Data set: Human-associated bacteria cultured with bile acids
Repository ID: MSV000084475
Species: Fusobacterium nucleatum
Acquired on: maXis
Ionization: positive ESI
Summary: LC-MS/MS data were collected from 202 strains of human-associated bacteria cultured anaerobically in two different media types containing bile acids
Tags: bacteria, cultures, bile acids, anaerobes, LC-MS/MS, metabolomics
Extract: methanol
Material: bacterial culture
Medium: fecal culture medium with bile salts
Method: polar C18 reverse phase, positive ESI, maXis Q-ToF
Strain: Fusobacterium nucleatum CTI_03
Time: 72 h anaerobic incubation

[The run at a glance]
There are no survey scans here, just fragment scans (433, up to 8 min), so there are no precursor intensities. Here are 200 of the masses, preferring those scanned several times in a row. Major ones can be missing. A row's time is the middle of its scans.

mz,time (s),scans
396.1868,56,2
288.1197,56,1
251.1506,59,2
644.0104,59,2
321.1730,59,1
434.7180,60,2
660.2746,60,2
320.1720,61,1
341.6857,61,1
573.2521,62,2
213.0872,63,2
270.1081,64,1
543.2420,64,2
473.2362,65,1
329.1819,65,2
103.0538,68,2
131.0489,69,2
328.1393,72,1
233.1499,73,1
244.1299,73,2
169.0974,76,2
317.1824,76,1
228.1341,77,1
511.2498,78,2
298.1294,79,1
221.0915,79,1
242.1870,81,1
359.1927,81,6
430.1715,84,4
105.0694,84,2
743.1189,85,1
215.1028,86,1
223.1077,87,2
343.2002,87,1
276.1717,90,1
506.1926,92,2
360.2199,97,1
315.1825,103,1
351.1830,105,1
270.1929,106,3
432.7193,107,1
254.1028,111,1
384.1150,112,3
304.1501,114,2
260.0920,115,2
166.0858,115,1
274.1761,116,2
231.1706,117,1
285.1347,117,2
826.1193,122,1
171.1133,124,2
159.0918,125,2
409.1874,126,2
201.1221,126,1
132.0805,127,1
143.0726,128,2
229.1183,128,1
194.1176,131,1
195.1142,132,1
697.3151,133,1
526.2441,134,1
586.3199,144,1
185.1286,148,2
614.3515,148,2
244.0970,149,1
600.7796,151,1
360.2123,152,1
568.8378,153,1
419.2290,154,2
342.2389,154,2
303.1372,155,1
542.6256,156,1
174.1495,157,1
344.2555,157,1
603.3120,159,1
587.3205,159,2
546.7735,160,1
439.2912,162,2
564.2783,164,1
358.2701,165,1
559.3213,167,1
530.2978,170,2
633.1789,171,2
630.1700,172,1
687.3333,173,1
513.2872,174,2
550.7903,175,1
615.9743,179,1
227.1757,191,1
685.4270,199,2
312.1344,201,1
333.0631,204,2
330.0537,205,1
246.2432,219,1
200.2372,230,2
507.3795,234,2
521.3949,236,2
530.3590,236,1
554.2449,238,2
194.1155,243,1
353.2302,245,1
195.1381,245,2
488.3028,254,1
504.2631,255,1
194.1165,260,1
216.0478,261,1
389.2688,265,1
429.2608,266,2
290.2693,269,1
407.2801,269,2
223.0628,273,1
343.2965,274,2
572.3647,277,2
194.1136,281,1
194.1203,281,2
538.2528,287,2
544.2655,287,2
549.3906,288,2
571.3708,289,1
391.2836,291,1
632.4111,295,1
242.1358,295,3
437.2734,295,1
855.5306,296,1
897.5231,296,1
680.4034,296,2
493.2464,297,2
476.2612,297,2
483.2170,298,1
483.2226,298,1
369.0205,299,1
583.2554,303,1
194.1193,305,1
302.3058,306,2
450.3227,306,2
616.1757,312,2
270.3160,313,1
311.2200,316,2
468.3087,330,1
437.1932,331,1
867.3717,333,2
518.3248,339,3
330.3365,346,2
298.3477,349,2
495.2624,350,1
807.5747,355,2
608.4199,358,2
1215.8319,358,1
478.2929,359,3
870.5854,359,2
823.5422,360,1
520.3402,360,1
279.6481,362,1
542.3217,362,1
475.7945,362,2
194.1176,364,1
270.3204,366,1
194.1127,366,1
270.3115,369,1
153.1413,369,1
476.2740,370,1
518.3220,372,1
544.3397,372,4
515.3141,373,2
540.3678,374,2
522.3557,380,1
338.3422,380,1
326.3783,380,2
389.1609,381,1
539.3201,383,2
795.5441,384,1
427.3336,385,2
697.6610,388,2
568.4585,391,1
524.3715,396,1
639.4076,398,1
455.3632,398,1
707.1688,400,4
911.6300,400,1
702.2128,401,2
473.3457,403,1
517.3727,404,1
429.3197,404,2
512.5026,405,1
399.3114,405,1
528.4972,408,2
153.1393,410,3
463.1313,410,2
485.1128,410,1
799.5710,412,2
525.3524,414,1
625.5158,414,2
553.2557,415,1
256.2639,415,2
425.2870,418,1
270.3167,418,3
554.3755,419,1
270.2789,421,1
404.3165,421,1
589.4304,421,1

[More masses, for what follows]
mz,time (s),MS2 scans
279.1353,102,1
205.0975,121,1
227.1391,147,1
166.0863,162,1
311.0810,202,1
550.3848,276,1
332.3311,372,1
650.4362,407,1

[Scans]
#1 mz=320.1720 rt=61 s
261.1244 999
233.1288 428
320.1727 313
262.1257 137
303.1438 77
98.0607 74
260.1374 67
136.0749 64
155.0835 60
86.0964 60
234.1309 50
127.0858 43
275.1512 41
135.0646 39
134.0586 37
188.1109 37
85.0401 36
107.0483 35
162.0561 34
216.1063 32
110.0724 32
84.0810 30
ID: Tentatively N=C(N)NCCCC1NC(=O)C(Cc2ccc(O)cc2)NC1=O or a related isomer (C15H21N5O3, [M+H]+).
Peaks:
- 320.1727 precursor
- 303.1438 C15H19N4O3+ (NH3 lost)
- 275.1512 C14H19N4O2+ (CH3NO lost)
- 261.1244 C14H17N2O3+ (CH5N3 lost)
- 260.1374 C14H18N3O2+ (CH4N2O lost)
- 233.1288 C13H17N2O2+ (C2H5N3O lost)
- 136.0749 C8H10NO+
- 127.0858 C6H11N2O+
- 98.0607 C5H8NO+
- 86.0964 C5H12N+

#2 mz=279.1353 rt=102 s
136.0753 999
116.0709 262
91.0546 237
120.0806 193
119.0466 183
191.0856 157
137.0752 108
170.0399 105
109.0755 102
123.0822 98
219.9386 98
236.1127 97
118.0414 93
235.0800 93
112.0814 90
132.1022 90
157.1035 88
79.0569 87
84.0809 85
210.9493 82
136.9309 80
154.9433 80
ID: Tentatively tyrosyl-proline, NC(Cc1ccc(O)cc1)C(=O)N1CCCC1C(=O)O or a related isomer (C14H18N2O4, [M+H]+). Likely class: Carboxylic acids and derivatives. This scan alone may not settle the call.
Possible structures for C14H18N2O4 [M+H]+ (probability):
- tyrosyl-proline, NC(Cc1ccc(O)cc1)C(=O)N1CCCC1C(=O)O, p=30%
- something else, p=70%
Peaks:
- 136.0753 C8H10NO+
- 132.1022 C6H14NO2+
- 120.0806 C8H10N+
- 116.0709 C5H10NO2+
- 109.0755 C6H9N2+
- 91.0546 C7H7+
- 84.0809 C5H10N+

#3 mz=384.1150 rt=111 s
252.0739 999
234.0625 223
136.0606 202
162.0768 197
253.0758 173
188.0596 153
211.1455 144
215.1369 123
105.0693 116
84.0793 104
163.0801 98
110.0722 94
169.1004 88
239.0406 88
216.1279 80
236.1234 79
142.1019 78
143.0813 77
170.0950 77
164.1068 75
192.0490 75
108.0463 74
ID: Likely S-N6-succinyladenosine, O=C(O)CC(Nc1ncnc2c1ncn2C1OC(CO)C(O)C1O)C(=O)O (C14H17N5O8, [M+H]+).
Possible structures for C14H17N5O8 [M+H]+ (probability):
- S-N6-succinyladenosine, O=C(O)CC(Nc1ncnc2c1ncn2C1OC(CO)C(O)C1O)C(=O)O, p=82%
- something else, p=18%
Peaks:
- 239.0406 C8H7N4O5+
- 234.0625 C9H8N5O3+
- 170.0950 C12H12N+
- 164.1068 C10H14NO+
- 143.0813 C6H11N2O2+
- 105.0693 C8H9+

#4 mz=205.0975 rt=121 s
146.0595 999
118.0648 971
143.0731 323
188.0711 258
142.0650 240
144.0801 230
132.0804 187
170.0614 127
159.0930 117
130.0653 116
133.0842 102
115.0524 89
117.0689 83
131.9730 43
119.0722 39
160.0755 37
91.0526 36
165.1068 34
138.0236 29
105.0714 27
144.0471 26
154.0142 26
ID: Neutral formula C11H12N2O2 ([M+H]+); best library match Tryptophan, SMILES NC(Cc1c[nH]c2ccccc12)C(=O)O. Compound class: Organoheterocyclic compounds / Indoles and derivatives.
Peaks:
- 188.0711 C11H10NO2+ (NH3 lost)
- 160.0755 C10H10NO+ (CH3NO lost)
- 146.0595 C9H8NO+ (C2H5NO lost)
- 144.0801 C10H10N+ (CH3NO2 lost)
- 143.0731 C10H9N+•
- 142.0650 C10H8N+ (CH5NO2 lost)
- 132.0804 C9H10N+ from *Cc1c[nH]c2ccccc12
- 130.0653 C9H8N+ indolylmethyl (quinolinium)
- 118.0648 C8H8N+ from *c1c[nH]c2ccccc12
- 117.0689 C9H9+ (C2H4N2O2 lost)

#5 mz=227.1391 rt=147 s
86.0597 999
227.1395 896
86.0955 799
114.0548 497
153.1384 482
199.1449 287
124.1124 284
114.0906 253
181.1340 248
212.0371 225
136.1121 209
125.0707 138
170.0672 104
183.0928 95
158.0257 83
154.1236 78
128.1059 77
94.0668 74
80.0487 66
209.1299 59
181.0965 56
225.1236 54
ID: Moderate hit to cyclo(L-Leu-L-4-Hyp), CC(C)CC1NC(=O)C2CC(O)CN2C1=O; C11H18N2O3 as [M+H]+. The formula is firmer than the structure. Compound class: Carboxylic acids and derivatives.
Peaks:
- 227.1395 precursor
- 199.1449 C10H19N2O2+ (CO lost)
- 181.1340 C10H17N2O+ (CH2O2 lost)
- 170.0672 C7H10N2O3+•
- 153.1384 C9H17N2+ (C2H2O3 lost)
- 136.1121 C9H14N+ (C2H5NO3 lost)
- 124.1124 C8H14N+
- 114.0906 C6H12NO+
- 114.0548 C5H8NO2+
- 86.0955 C5H12N+
- 86.0597 C4H8NO+
- 80.0487 C5H6N+

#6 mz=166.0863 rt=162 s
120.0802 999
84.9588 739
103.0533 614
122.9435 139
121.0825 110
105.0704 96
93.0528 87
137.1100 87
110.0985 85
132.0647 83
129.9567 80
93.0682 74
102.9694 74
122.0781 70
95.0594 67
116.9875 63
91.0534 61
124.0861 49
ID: Likely Phenylalanine, NC(Cc1ccccc1)C(=O)O (C9H11NO2, [M+H]+). This scan alone may not settle the call.
Possible structures for C9H11NO2 [M+H]+ (probability):
- Phenylalanine, NC(Cc1ccccc1)C(=O)O, p=71%
- something else, p=29%
Peaks:
- 120.0802 C8H10N+ phenylalanine immonium
- 105.0704 C8H9+ (CH3NO2 lost)
- 103.0533 C8H7+ (CH5NO2 lost)
- 91.0534 C7H7+ benzyl/tropylium

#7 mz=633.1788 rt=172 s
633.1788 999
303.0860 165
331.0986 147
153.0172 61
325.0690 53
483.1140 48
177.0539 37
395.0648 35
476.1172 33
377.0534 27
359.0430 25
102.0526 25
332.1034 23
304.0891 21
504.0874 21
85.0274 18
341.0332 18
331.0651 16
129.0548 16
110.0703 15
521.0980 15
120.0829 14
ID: Likely Hesperidin, COc1ccc(C2CC(=O)c3c(O)cc(OC4OC(COC5OC(C)C(O)C(O)C5O)C(O)C(O)C4O)cc3O2)cc1O or a close isomer (C28H34O15, [M+Na]+). Likely class: Flavonoids.
Possible structures for C28H34O15 [M+Na]+ (probability):
- Hesperidin, COc1ccc(C2CC(=O)c3c(O)cc(OC4OC(COC5OC(C)C(O)C(O)C5O)C(O)C(O)C4O)cc3O2)cc1O, p=30%
- Neohesperidin, COc1ccc(C2CC(=O)c3c(O)cc(OC4OC(CO)C(O)C(O)C4OC4OC(C)C(O)C(O)C4O)cc3O2)cc1O, p=10%
- COc1cc(C2CC(=O)c3c(O)cc(OC4OC(CO)C(O)C(O)C4OC4OC(C)C(O)C(O)C4O)cc3O2)ccc1O, p=4%
- something else, p=56%
Peaks:
- 633.1788 precursor
- 504.0874 C21H21NaO13+•
- 483.1140 C21H23O13+
- 476.1172 C19H24O14+•
- 331.0986 C12H20NaO9+
- 303.0860 C16H15O6+
- 177.0539 C10H9O3+
- 153.0172 C7H5O4+
- 129.0548 C6H9O3+
- 85.0274 C4H5O2+

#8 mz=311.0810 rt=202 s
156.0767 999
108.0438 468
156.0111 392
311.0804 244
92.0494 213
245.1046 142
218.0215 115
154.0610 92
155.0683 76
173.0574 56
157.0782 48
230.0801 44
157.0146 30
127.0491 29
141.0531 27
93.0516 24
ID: Likely Sulfadimethoxine, COc1cc(NS(=O)(=O)c2ccc(N)cc2)nc(OC)n1 (C12H14N4O4S, [M+H]+). Likely class: Benzene and substituted derivatives.
Possible structures for C12H14N4O4S [M+H]+ (probability):
- Sulfadimethoxine, COc1cc(NS(=O)(=O)c2ccc(N)cc2)nc(OC)n1, p=79%
- sulphamoprine, COc1cc(OC)nc(NS(=O)(=O)c2ccc(N)cc2)n1, p=9%
- Sulfadoxine, COc1ncnc(NS(=O)(=O)c2ccc(N)cc2)c1OC, p=5%
- something else, p=7%
Peaks:
- 311.0804 precursor
- 245.1046 C12H13N4O2+ (H2O2S lost)
- 218.0215 C6H8N3O4S+ from *S(=O)(=O)Nc1cc(OC)nc(OC)n1
- 156.0767 C6H10N3O2+ from *Nc1cc(OC)nc(OC)n1
- 156.0111 C6H6NO2S+ from *S(=O)(=O)c1ccc(N)cc1
- 154.0610 C6H8N3O2+ from *Nc1cc(OC)nc(OC)n1
- 108.0438 C6H6NO+
- 92.0494 C6H6N+ from *c1ccc(N)cc1

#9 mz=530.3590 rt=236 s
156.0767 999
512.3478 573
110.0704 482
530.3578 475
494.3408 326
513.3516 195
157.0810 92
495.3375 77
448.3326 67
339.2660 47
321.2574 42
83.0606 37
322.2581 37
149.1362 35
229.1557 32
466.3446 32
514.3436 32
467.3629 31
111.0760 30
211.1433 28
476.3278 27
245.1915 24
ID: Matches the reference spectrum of His-DCA. Formula C30H47N3O5, ion [M+H]+, structure CC(CCC(=O)NC(Cc1c[nH]cn1)C(=O)O)C1CCC2C3CCC4CC(O)CCC4(C)C3CC(O)C12C. Could also be His-CDCA (CC(CCC(=O)NC(Cc1c[nH]cn1)C(=O)O)C1CCC2C3C(O)CC4CC(O)CCC4(C)C3CCC12C).
Peaks:
- 530.3578 precursor
- 512.3478 C30H46N3O4+ (H2O lost)
- 476.3278 C30H42N3O2+ (3 H2O lost)
- 466.3446 C29H44N3O2+ (CH2O2 + H2O lost)
- 448.3326 C29H42N3O+
- 322.2581 C16H36NO5+
- 321.2574 C24H33+
- 229.1557 C11H21N2O3+
- 156.0767 C6H10N3O2+
- 110.0704 C5H8N3+
- 83.0606 C4H7N2+

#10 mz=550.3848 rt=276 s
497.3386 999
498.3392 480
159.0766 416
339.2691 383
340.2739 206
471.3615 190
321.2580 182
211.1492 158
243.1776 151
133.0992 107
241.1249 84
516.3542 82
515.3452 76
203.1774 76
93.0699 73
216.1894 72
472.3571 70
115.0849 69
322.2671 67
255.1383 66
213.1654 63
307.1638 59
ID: [M+H]+ of C30H51N3O6: Citrulline-DCA, CC(CCC(=O)NC(CCCNC(N)=O)C(=O)O)C1CCC2C3CCC4CC(O)CCC4(C)C3CC(O)C12C, or an isomer much like it. Likely class: Steroids and steroid derivatives.
Possible structures for C30H51N3O6 [M+H]+ (probability):
- Citrulline-DCA, CC(CCC(=O)NC(CCCNC(N)=O)C(=O)O)C1CCC2C3CCC4CC(O)CCC4(C)C3CC(O)C12C, p=21%
- Citrulline-UDCA, CC(CCC(=O)NC(CCCNC(N)=O)C(=O)O)C1CCC2C3C(O)CC4CC(O)CCC4(C)C3CCC12C, p=4%
- something else, p=75%
Peaks:
- 515.3452 C30H47N2O5+ (H2O + NH3 lost)
- 497.3386 C30H45N2O4+ (2 H2O + NH3 lost)
- 340.2739 C22H34N3+
- 339.2691 C24H35O+
- 307.1638 C16H23N2O4+
- 255.1383 C17H19O2+
- 211.1492 C16H19+
- 159.0766 C6H11N2O3+
- 93.0699 C7H9+

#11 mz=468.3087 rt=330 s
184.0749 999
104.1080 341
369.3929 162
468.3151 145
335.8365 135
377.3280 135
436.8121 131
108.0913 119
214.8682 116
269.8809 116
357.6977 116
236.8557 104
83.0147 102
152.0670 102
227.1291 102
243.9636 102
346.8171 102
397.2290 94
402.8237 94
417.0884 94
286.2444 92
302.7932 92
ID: Lipid: LPC 14:0 (C22H46NO7P, [M+H]+).
Peaks:
- 227.1291 C12H19O4+
- 184.0749 C12H10NO+
- 104.1080 C5H14NO+

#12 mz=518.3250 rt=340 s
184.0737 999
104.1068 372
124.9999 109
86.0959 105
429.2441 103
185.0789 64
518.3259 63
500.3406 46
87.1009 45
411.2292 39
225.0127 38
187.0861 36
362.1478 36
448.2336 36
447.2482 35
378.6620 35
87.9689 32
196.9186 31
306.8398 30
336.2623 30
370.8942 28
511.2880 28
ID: LPC 18:3, C26H48NO7P, [M+H]+; lysophosphatidylcholine by its class-specific fragments.
Peaks:
- 518.3259 precursor
- 184.0737 C5H15NO4P+
- 124.9999 C2H6O4P+
- 104.1068 C5H14NO+
- 86.0959 C5H12N+

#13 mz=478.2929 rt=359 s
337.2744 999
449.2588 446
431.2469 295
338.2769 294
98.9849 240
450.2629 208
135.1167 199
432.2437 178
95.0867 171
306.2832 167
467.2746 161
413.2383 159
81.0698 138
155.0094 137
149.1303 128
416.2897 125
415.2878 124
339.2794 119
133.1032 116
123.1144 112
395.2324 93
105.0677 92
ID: lysophosphatidylethanolamine; LPE 18:2; C23H44NO7P; [M+H]+.
Peaks:
- 416.2897 C22H43NO4P+ (CH2O3 lost)
- 395.2324 C22H36O4P+
- 337.2744 C21H37O3+
- 155.0094 C3H8O5P+
- 135.1167 C10H15+
- 98.9849 H4O4P+
- 81.0698 C6H9+

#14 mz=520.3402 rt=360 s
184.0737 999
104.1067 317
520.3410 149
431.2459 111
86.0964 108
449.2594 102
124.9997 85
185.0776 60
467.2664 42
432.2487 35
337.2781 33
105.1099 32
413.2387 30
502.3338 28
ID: lysophosphatidylcholine; LPC 18:2; C26H50NO7P; [M+H]+.
Peaks:
- 520.3410 precursor
- 184.0737 C5H15NO4P+
- 124.9997 C2H6O4P+
- 104.1067 C5H14NO+
- 86.0964 C5H12N+

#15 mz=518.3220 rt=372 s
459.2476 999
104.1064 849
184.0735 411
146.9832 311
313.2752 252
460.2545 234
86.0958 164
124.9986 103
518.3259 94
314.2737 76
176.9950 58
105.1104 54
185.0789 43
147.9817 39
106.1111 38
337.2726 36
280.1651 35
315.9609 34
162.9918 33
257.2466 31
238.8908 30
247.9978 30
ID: [M+Na]+ of C24H50NO7P. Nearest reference: LPC 16:0; the fit is partial. Class: lysophosphatidylcholine.
Peaks:
- 518.3259 precursor
- 459.2476 C21H41NaO7P+ (C3H9N lost)
- 313.2752 C19H37O3+
- 146.9832 C4H4O4P+
- 104.1064 C5H14NO+
- 86.0958 C5H12N+

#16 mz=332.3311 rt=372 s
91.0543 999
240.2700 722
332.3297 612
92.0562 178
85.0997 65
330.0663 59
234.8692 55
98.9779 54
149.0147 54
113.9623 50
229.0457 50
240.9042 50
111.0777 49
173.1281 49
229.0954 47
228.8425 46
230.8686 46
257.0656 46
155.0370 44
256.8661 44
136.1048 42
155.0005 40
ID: Tentatively Benzyl-dimethyl-tetradecylammonium, CCCCCCCCCCCCCC[N+](C)(C)Cc1ccccc1 or a related isomer (C23H42N, [M]+). Likely class: Benzene and substituted derivatives. This scan alone may not settle the call.
Peaks:
- 332.3297 precursor
- 91.0543 C7H7+

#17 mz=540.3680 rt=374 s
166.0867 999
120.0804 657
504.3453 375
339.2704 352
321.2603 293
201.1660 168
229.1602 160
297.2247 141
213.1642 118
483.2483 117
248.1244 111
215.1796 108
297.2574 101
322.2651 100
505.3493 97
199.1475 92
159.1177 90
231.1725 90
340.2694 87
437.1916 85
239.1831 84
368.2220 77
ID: Tentatively Phe-DCA, CC(CCC(=O)NC(Cc1ccccc1)C(=O)O)C1CCC2C3CCC4CC(O)CCC4(C)C3CC(O)C12C (C33H49NO5, [M+H]+). Likely class: Steroids and steroid derivatives.
Possible structures for C33H49NO5 [M+H]+ (probability):
- Phe-DCA, CC(CCC(=O)NC(Cc1ccccc1)C(=O)O)C1CCC2C3CCC4CC(O)CCC4(C)C3CC(O)C12C, p=70%
- Phenylalanine conjugated chenodeoxycholic acid, CC(CCC(=O)NC(Cc1ccccc1)C(=O)O)C1CCC2C3C(O)CC4CC(O)CCC4(C)C3CCC12C, p=4%
- something else, p=26%
Peaks:
- 504.3453 C33H46NO3+ (2 H2O lost)
- 368.2220 C23H30NO3+
- 297.2574 C22H33+
- 231.1725 C16H23O+
- 215.1796 C16H23+
- 213.1642 C16H21+
- 199.1475 C15H19+
- 166.0867 C9H12NO2+
- 159.1177 C12H15+
- 120.0804 C8H10N+

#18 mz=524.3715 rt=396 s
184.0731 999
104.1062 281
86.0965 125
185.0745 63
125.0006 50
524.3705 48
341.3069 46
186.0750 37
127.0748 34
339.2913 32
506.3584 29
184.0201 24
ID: LPC 18:0, C26H54NO7P, [M+H]+; lysophosphatidylcholine by its class-specific fragments.
Peaks:
- 524.3705 precursor
- 184.0731 C5H15NO4P+
- 125.0006 C2H6O4P+
- 104.1062 C5H14NO+
- 86.0965 C5H12N+

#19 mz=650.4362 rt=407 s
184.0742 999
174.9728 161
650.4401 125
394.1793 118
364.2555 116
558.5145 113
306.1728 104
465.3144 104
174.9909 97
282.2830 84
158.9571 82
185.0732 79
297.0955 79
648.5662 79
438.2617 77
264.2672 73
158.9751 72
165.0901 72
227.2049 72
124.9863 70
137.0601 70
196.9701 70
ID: Tentatively the lipid PC 25:1;O (C33H64NO9P, [M+H]+). This scan alone may not settle the call.
Peaks:
- 650.4401 precursor
- 438.2617 C20H41NO7P+
- 264.2672 C18H34N+
- 165.0901 C10H13O2+
- 137.0601 C8H9O2+

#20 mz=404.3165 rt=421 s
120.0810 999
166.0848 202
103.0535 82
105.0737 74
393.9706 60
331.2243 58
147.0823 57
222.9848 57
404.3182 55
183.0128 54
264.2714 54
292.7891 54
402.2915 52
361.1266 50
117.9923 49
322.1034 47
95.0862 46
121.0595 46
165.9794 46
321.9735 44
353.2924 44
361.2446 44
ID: Tentatively Phe-C16:0, CCCCCCCCCCCCCCCC(=O)NC(Cc1ccccc1)C(=O)O or a related isomer (C25H41NO3, [M+H]+). Likely class: Carboxylic acids and derivatives.
Peaks:
- 404.3182 precursor
- 331.2243 C21H31O3+ (C4H11N lost)
- 120.0810 C8H10N+
- 103.0535 C8H7+
- 95.0862 C7H11+

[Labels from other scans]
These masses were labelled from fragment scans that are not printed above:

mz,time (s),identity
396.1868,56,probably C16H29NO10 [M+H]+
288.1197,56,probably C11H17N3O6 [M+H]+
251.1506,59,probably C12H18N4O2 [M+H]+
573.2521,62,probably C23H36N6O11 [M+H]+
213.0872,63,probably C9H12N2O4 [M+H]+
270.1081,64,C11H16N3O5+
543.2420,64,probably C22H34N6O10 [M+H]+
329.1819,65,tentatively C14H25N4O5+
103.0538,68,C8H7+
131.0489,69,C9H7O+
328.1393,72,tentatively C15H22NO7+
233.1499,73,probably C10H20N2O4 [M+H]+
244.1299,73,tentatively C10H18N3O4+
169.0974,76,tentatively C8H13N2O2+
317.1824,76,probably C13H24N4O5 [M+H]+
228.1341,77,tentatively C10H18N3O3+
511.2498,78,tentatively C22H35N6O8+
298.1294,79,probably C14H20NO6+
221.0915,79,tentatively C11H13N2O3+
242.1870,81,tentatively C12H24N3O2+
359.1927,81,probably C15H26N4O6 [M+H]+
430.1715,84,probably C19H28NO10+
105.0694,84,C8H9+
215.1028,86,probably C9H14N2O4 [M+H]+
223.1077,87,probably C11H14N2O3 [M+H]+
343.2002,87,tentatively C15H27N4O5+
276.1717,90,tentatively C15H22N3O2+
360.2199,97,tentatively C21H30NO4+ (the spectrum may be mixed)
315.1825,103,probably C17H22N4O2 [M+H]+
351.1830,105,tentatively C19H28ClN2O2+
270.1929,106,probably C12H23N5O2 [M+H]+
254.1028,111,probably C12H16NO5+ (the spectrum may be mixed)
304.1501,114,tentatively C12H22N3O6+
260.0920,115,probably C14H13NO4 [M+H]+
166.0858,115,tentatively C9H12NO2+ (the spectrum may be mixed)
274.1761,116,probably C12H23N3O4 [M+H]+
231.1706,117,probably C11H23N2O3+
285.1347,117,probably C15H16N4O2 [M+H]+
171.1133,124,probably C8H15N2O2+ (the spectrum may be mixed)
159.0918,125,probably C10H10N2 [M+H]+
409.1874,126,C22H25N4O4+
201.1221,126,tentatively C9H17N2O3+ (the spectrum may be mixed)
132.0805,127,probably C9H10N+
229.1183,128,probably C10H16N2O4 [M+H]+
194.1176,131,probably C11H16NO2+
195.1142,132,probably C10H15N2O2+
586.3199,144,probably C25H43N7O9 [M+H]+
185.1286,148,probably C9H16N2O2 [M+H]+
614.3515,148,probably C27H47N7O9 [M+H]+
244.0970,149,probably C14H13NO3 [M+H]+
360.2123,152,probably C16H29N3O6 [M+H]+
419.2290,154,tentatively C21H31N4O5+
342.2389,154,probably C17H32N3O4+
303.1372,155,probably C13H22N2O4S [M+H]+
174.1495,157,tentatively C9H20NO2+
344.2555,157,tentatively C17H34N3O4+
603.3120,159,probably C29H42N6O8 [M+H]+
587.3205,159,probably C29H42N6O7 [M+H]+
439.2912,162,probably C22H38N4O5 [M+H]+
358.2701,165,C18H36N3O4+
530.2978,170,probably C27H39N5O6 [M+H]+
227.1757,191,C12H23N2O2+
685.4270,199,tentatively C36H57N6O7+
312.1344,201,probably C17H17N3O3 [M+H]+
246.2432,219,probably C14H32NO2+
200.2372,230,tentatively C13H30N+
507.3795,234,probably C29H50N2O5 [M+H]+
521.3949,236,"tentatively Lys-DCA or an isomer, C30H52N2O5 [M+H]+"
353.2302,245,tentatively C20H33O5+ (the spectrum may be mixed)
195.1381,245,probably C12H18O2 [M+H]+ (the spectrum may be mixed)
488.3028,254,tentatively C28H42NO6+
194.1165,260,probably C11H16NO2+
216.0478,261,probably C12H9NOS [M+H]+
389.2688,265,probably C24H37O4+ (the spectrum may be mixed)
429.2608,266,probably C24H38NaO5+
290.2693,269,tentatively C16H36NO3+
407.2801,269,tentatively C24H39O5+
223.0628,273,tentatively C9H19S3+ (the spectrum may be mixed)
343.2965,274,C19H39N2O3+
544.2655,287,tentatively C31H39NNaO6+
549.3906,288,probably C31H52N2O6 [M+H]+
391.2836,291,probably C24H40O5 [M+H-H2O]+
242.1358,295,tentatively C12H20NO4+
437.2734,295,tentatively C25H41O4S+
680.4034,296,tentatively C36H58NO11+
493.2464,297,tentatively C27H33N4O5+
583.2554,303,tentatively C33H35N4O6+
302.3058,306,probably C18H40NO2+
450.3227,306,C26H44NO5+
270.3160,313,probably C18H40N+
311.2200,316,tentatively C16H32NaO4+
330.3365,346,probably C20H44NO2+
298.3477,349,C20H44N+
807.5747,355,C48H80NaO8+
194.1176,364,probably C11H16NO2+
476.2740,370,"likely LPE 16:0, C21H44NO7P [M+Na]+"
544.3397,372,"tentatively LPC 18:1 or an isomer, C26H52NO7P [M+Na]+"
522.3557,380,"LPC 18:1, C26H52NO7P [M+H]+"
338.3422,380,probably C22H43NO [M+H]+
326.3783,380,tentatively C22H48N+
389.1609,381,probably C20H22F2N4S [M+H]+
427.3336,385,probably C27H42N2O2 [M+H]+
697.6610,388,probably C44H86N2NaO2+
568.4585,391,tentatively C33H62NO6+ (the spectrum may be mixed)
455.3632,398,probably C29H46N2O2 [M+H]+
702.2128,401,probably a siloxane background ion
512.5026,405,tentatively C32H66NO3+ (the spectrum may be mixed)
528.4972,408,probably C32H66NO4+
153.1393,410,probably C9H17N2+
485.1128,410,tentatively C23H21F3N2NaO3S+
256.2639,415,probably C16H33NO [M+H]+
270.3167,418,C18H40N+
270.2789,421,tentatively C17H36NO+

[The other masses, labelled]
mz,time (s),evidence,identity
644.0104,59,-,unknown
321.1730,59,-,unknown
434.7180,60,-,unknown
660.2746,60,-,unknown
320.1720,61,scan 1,"tentatively N=C(N)NCCCC1NC(=O)C(Cc2ccc(O)cc2)NC1=O or an isomer, C15H21N5O3 [M+H]+"
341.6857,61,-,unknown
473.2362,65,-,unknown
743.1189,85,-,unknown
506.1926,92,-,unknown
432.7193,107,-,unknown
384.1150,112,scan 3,"likely S-N6-succinyladenosine, C14H17N5O8 [M+H]+"
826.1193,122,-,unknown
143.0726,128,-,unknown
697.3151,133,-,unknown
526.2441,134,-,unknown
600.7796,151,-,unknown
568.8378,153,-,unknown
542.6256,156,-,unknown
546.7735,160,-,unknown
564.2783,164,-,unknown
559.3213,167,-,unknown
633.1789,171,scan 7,"likely Hesperidin or an isomer, C28H34O15 [M+Na]+"
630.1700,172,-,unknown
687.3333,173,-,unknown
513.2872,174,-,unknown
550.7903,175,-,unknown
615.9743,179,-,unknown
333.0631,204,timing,"probably [M+Na]+ of the molecule that gives 311.0810 (likely Sulfadimethoxine), often an added standard"
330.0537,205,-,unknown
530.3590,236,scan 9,"putatively His-DCA or an isomer, C30H47N3O5 [M+H]+"
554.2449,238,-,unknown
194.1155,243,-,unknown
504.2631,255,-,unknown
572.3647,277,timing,probably [M+Na]+ of the molecule that gives 550.3848 (Citrulline-DCA or an isomer)
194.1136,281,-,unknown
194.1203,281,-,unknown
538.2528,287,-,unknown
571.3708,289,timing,probably [M+Na]+ of the molecule that gives 549.3906 (C31H52N2O6)
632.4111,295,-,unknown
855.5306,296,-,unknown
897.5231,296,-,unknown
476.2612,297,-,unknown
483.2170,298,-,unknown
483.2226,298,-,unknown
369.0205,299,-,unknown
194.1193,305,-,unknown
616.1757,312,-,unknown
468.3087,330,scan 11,"LPC 14:0, C22H46NO7P [M+H]+"
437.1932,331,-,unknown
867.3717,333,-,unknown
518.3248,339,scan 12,"LPC 18:3, C26H48NO7P [M+H]+"
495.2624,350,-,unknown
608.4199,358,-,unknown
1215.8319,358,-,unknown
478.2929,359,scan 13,"LPE 18:2, C23H44NO7P [M+H]+"
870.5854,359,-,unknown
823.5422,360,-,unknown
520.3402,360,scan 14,"LPC 18:2, C26H50NO7P [M+H]+"
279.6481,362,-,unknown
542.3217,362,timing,probably [M+Na]+ of the molecule that gives 520.3402 (LPC 18:2)
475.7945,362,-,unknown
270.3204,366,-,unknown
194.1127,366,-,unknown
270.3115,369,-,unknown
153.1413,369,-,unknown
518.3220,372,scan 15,"tentatively LPC 16:0 or an isomer, C24H50NO7P [M+Na]+"
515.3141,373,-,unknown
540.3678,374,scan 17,"tentatively Phe-DCA, C33H49NO5 [M+H]+"
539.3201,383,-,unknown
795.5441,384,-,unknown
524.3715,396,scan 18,"LPC 18:0, C26H54NO7P [M+H]+"
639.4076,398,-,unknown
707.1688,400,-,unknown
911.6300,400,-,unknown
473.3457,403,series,"likely an ethoxylated polymer, in a series with steps of C2H4O"
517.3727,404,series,"likely an ethoxylated polymer, in a series with steps of C2H4O"
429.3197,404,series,"likely an ethoxylated polymer, in a series with steps of C2H4O"
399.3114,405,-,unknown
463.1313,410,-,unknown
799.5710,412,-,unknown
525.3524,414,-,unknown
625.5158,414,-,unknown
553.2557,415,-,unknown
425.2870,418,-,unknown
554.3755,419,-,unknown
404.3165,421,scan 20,"tentatively Phe-C16:0 or an isomer, C25H41NO3 [M+H]+"
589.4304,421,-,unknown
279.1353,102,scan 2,"tentatively tyrosyl-proline or an isomer, C14H18N2O4 [M+H]+"
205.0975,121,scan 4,"putatively Tryptophan, C11H12N2O2 [M+H]+"
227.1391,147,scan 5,"tentatively cyclo(L-Leu-L-4-Hyp) or an isomer, C11H18N2O3 [M+H]+"
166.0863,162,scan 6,"likely Phenylalanine, C9H11NO2 [M+H]+"
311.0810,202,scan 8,"likely Sulfadimethoxine, C12H14N4O4S [M+H]+, often an added standard"
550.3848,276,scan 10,"Citrulline-DCA or an isomer, C30H51N3O6 [M+H]+"
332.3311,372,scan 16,"tentatively Benzyl-dimethyl-tetradecylammonium or an isomer, C23H42N [M]+, usually a lab contaminant"
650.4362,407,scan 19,"tentatively PC 25:1;O, C33H64NO9P [M+H]+"

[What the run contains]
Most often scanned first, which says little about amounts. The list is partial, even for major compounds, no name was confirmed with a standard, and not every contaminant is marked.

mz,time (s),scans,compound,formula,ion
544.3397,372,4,tentatively LPC 18:1 or an isomer,C26H52NO7P,[M+Na]+
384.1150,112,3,likely S-N6-succinyladenosine,C14H17N5O8,[M+H]+
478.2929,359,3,LPE 18:2,C23H44NO7P,[M+H]+
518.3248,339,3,LPC 18:3,C26H48NO7P,[M+H]+
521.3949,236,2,tentatively Lys-DCA or an isomer,C30H52N2O5,[M+H]+
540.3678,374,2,tentatively Phe-DCA,C33H49NO5,[M+H]+
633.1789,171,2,likely Hesperidin or an isomer,C28H34O15,[M+Na]+
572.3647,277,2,Citrulline-DCA or an isomer,C30H51N3O6,probably [M+Na]+
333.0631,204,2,"likely Sulfadimethoxine, often an added standard",C12H14N4O4S,probably [M+Na]+
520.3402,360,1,LPC 18:2,C26H50NO7P,[M+H]+
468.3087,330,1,LPC 14:0,C22H46NO7P,[M+H]+
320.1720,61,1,tentatively N=C(N)NCCCC1NC(=O)C(Cc2ccc(O)cc2)NC1=O or an isomer,C15H21N5O3,[M+H]+
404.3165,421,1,tentatively Phe-C16:0 or an isomer,C25H41NO3,[M+H]+
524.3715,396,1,LPC 18:0,C26H54NO7P,[M+H]+
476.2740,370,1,likely LPE 16:0,C21H44NO7P,[M+Na]+
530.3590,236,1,putatively His-DCA or an isomer,C30H47N3O5,[M+H]+
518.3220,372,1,tentatively LPC 16:0 or an isomer,C24H50NO7P,[M+Na]+
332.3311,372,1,"tentatively Benzyl-dimethyl-tetradecylammonium or an isomer, usually a lab contaminant",C23H42N,[M]+
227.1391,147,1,tentatively cyclo(L-Leu-L-4-Hyp) or an isomer,C11H18N2O3,[M+H]+
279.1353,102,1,tentatively tyrosyl-proline or an isomer,C14H18N2O4,[M+H]+
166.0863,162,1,likely Phenylalanine,C9H11NO2,[M+H]+
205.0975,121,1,putatively Tryptophan,C11H12N2O2,[M+H]+
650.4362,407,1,tentatively PC 25:1;O,C33H64NO9P,[M+H]+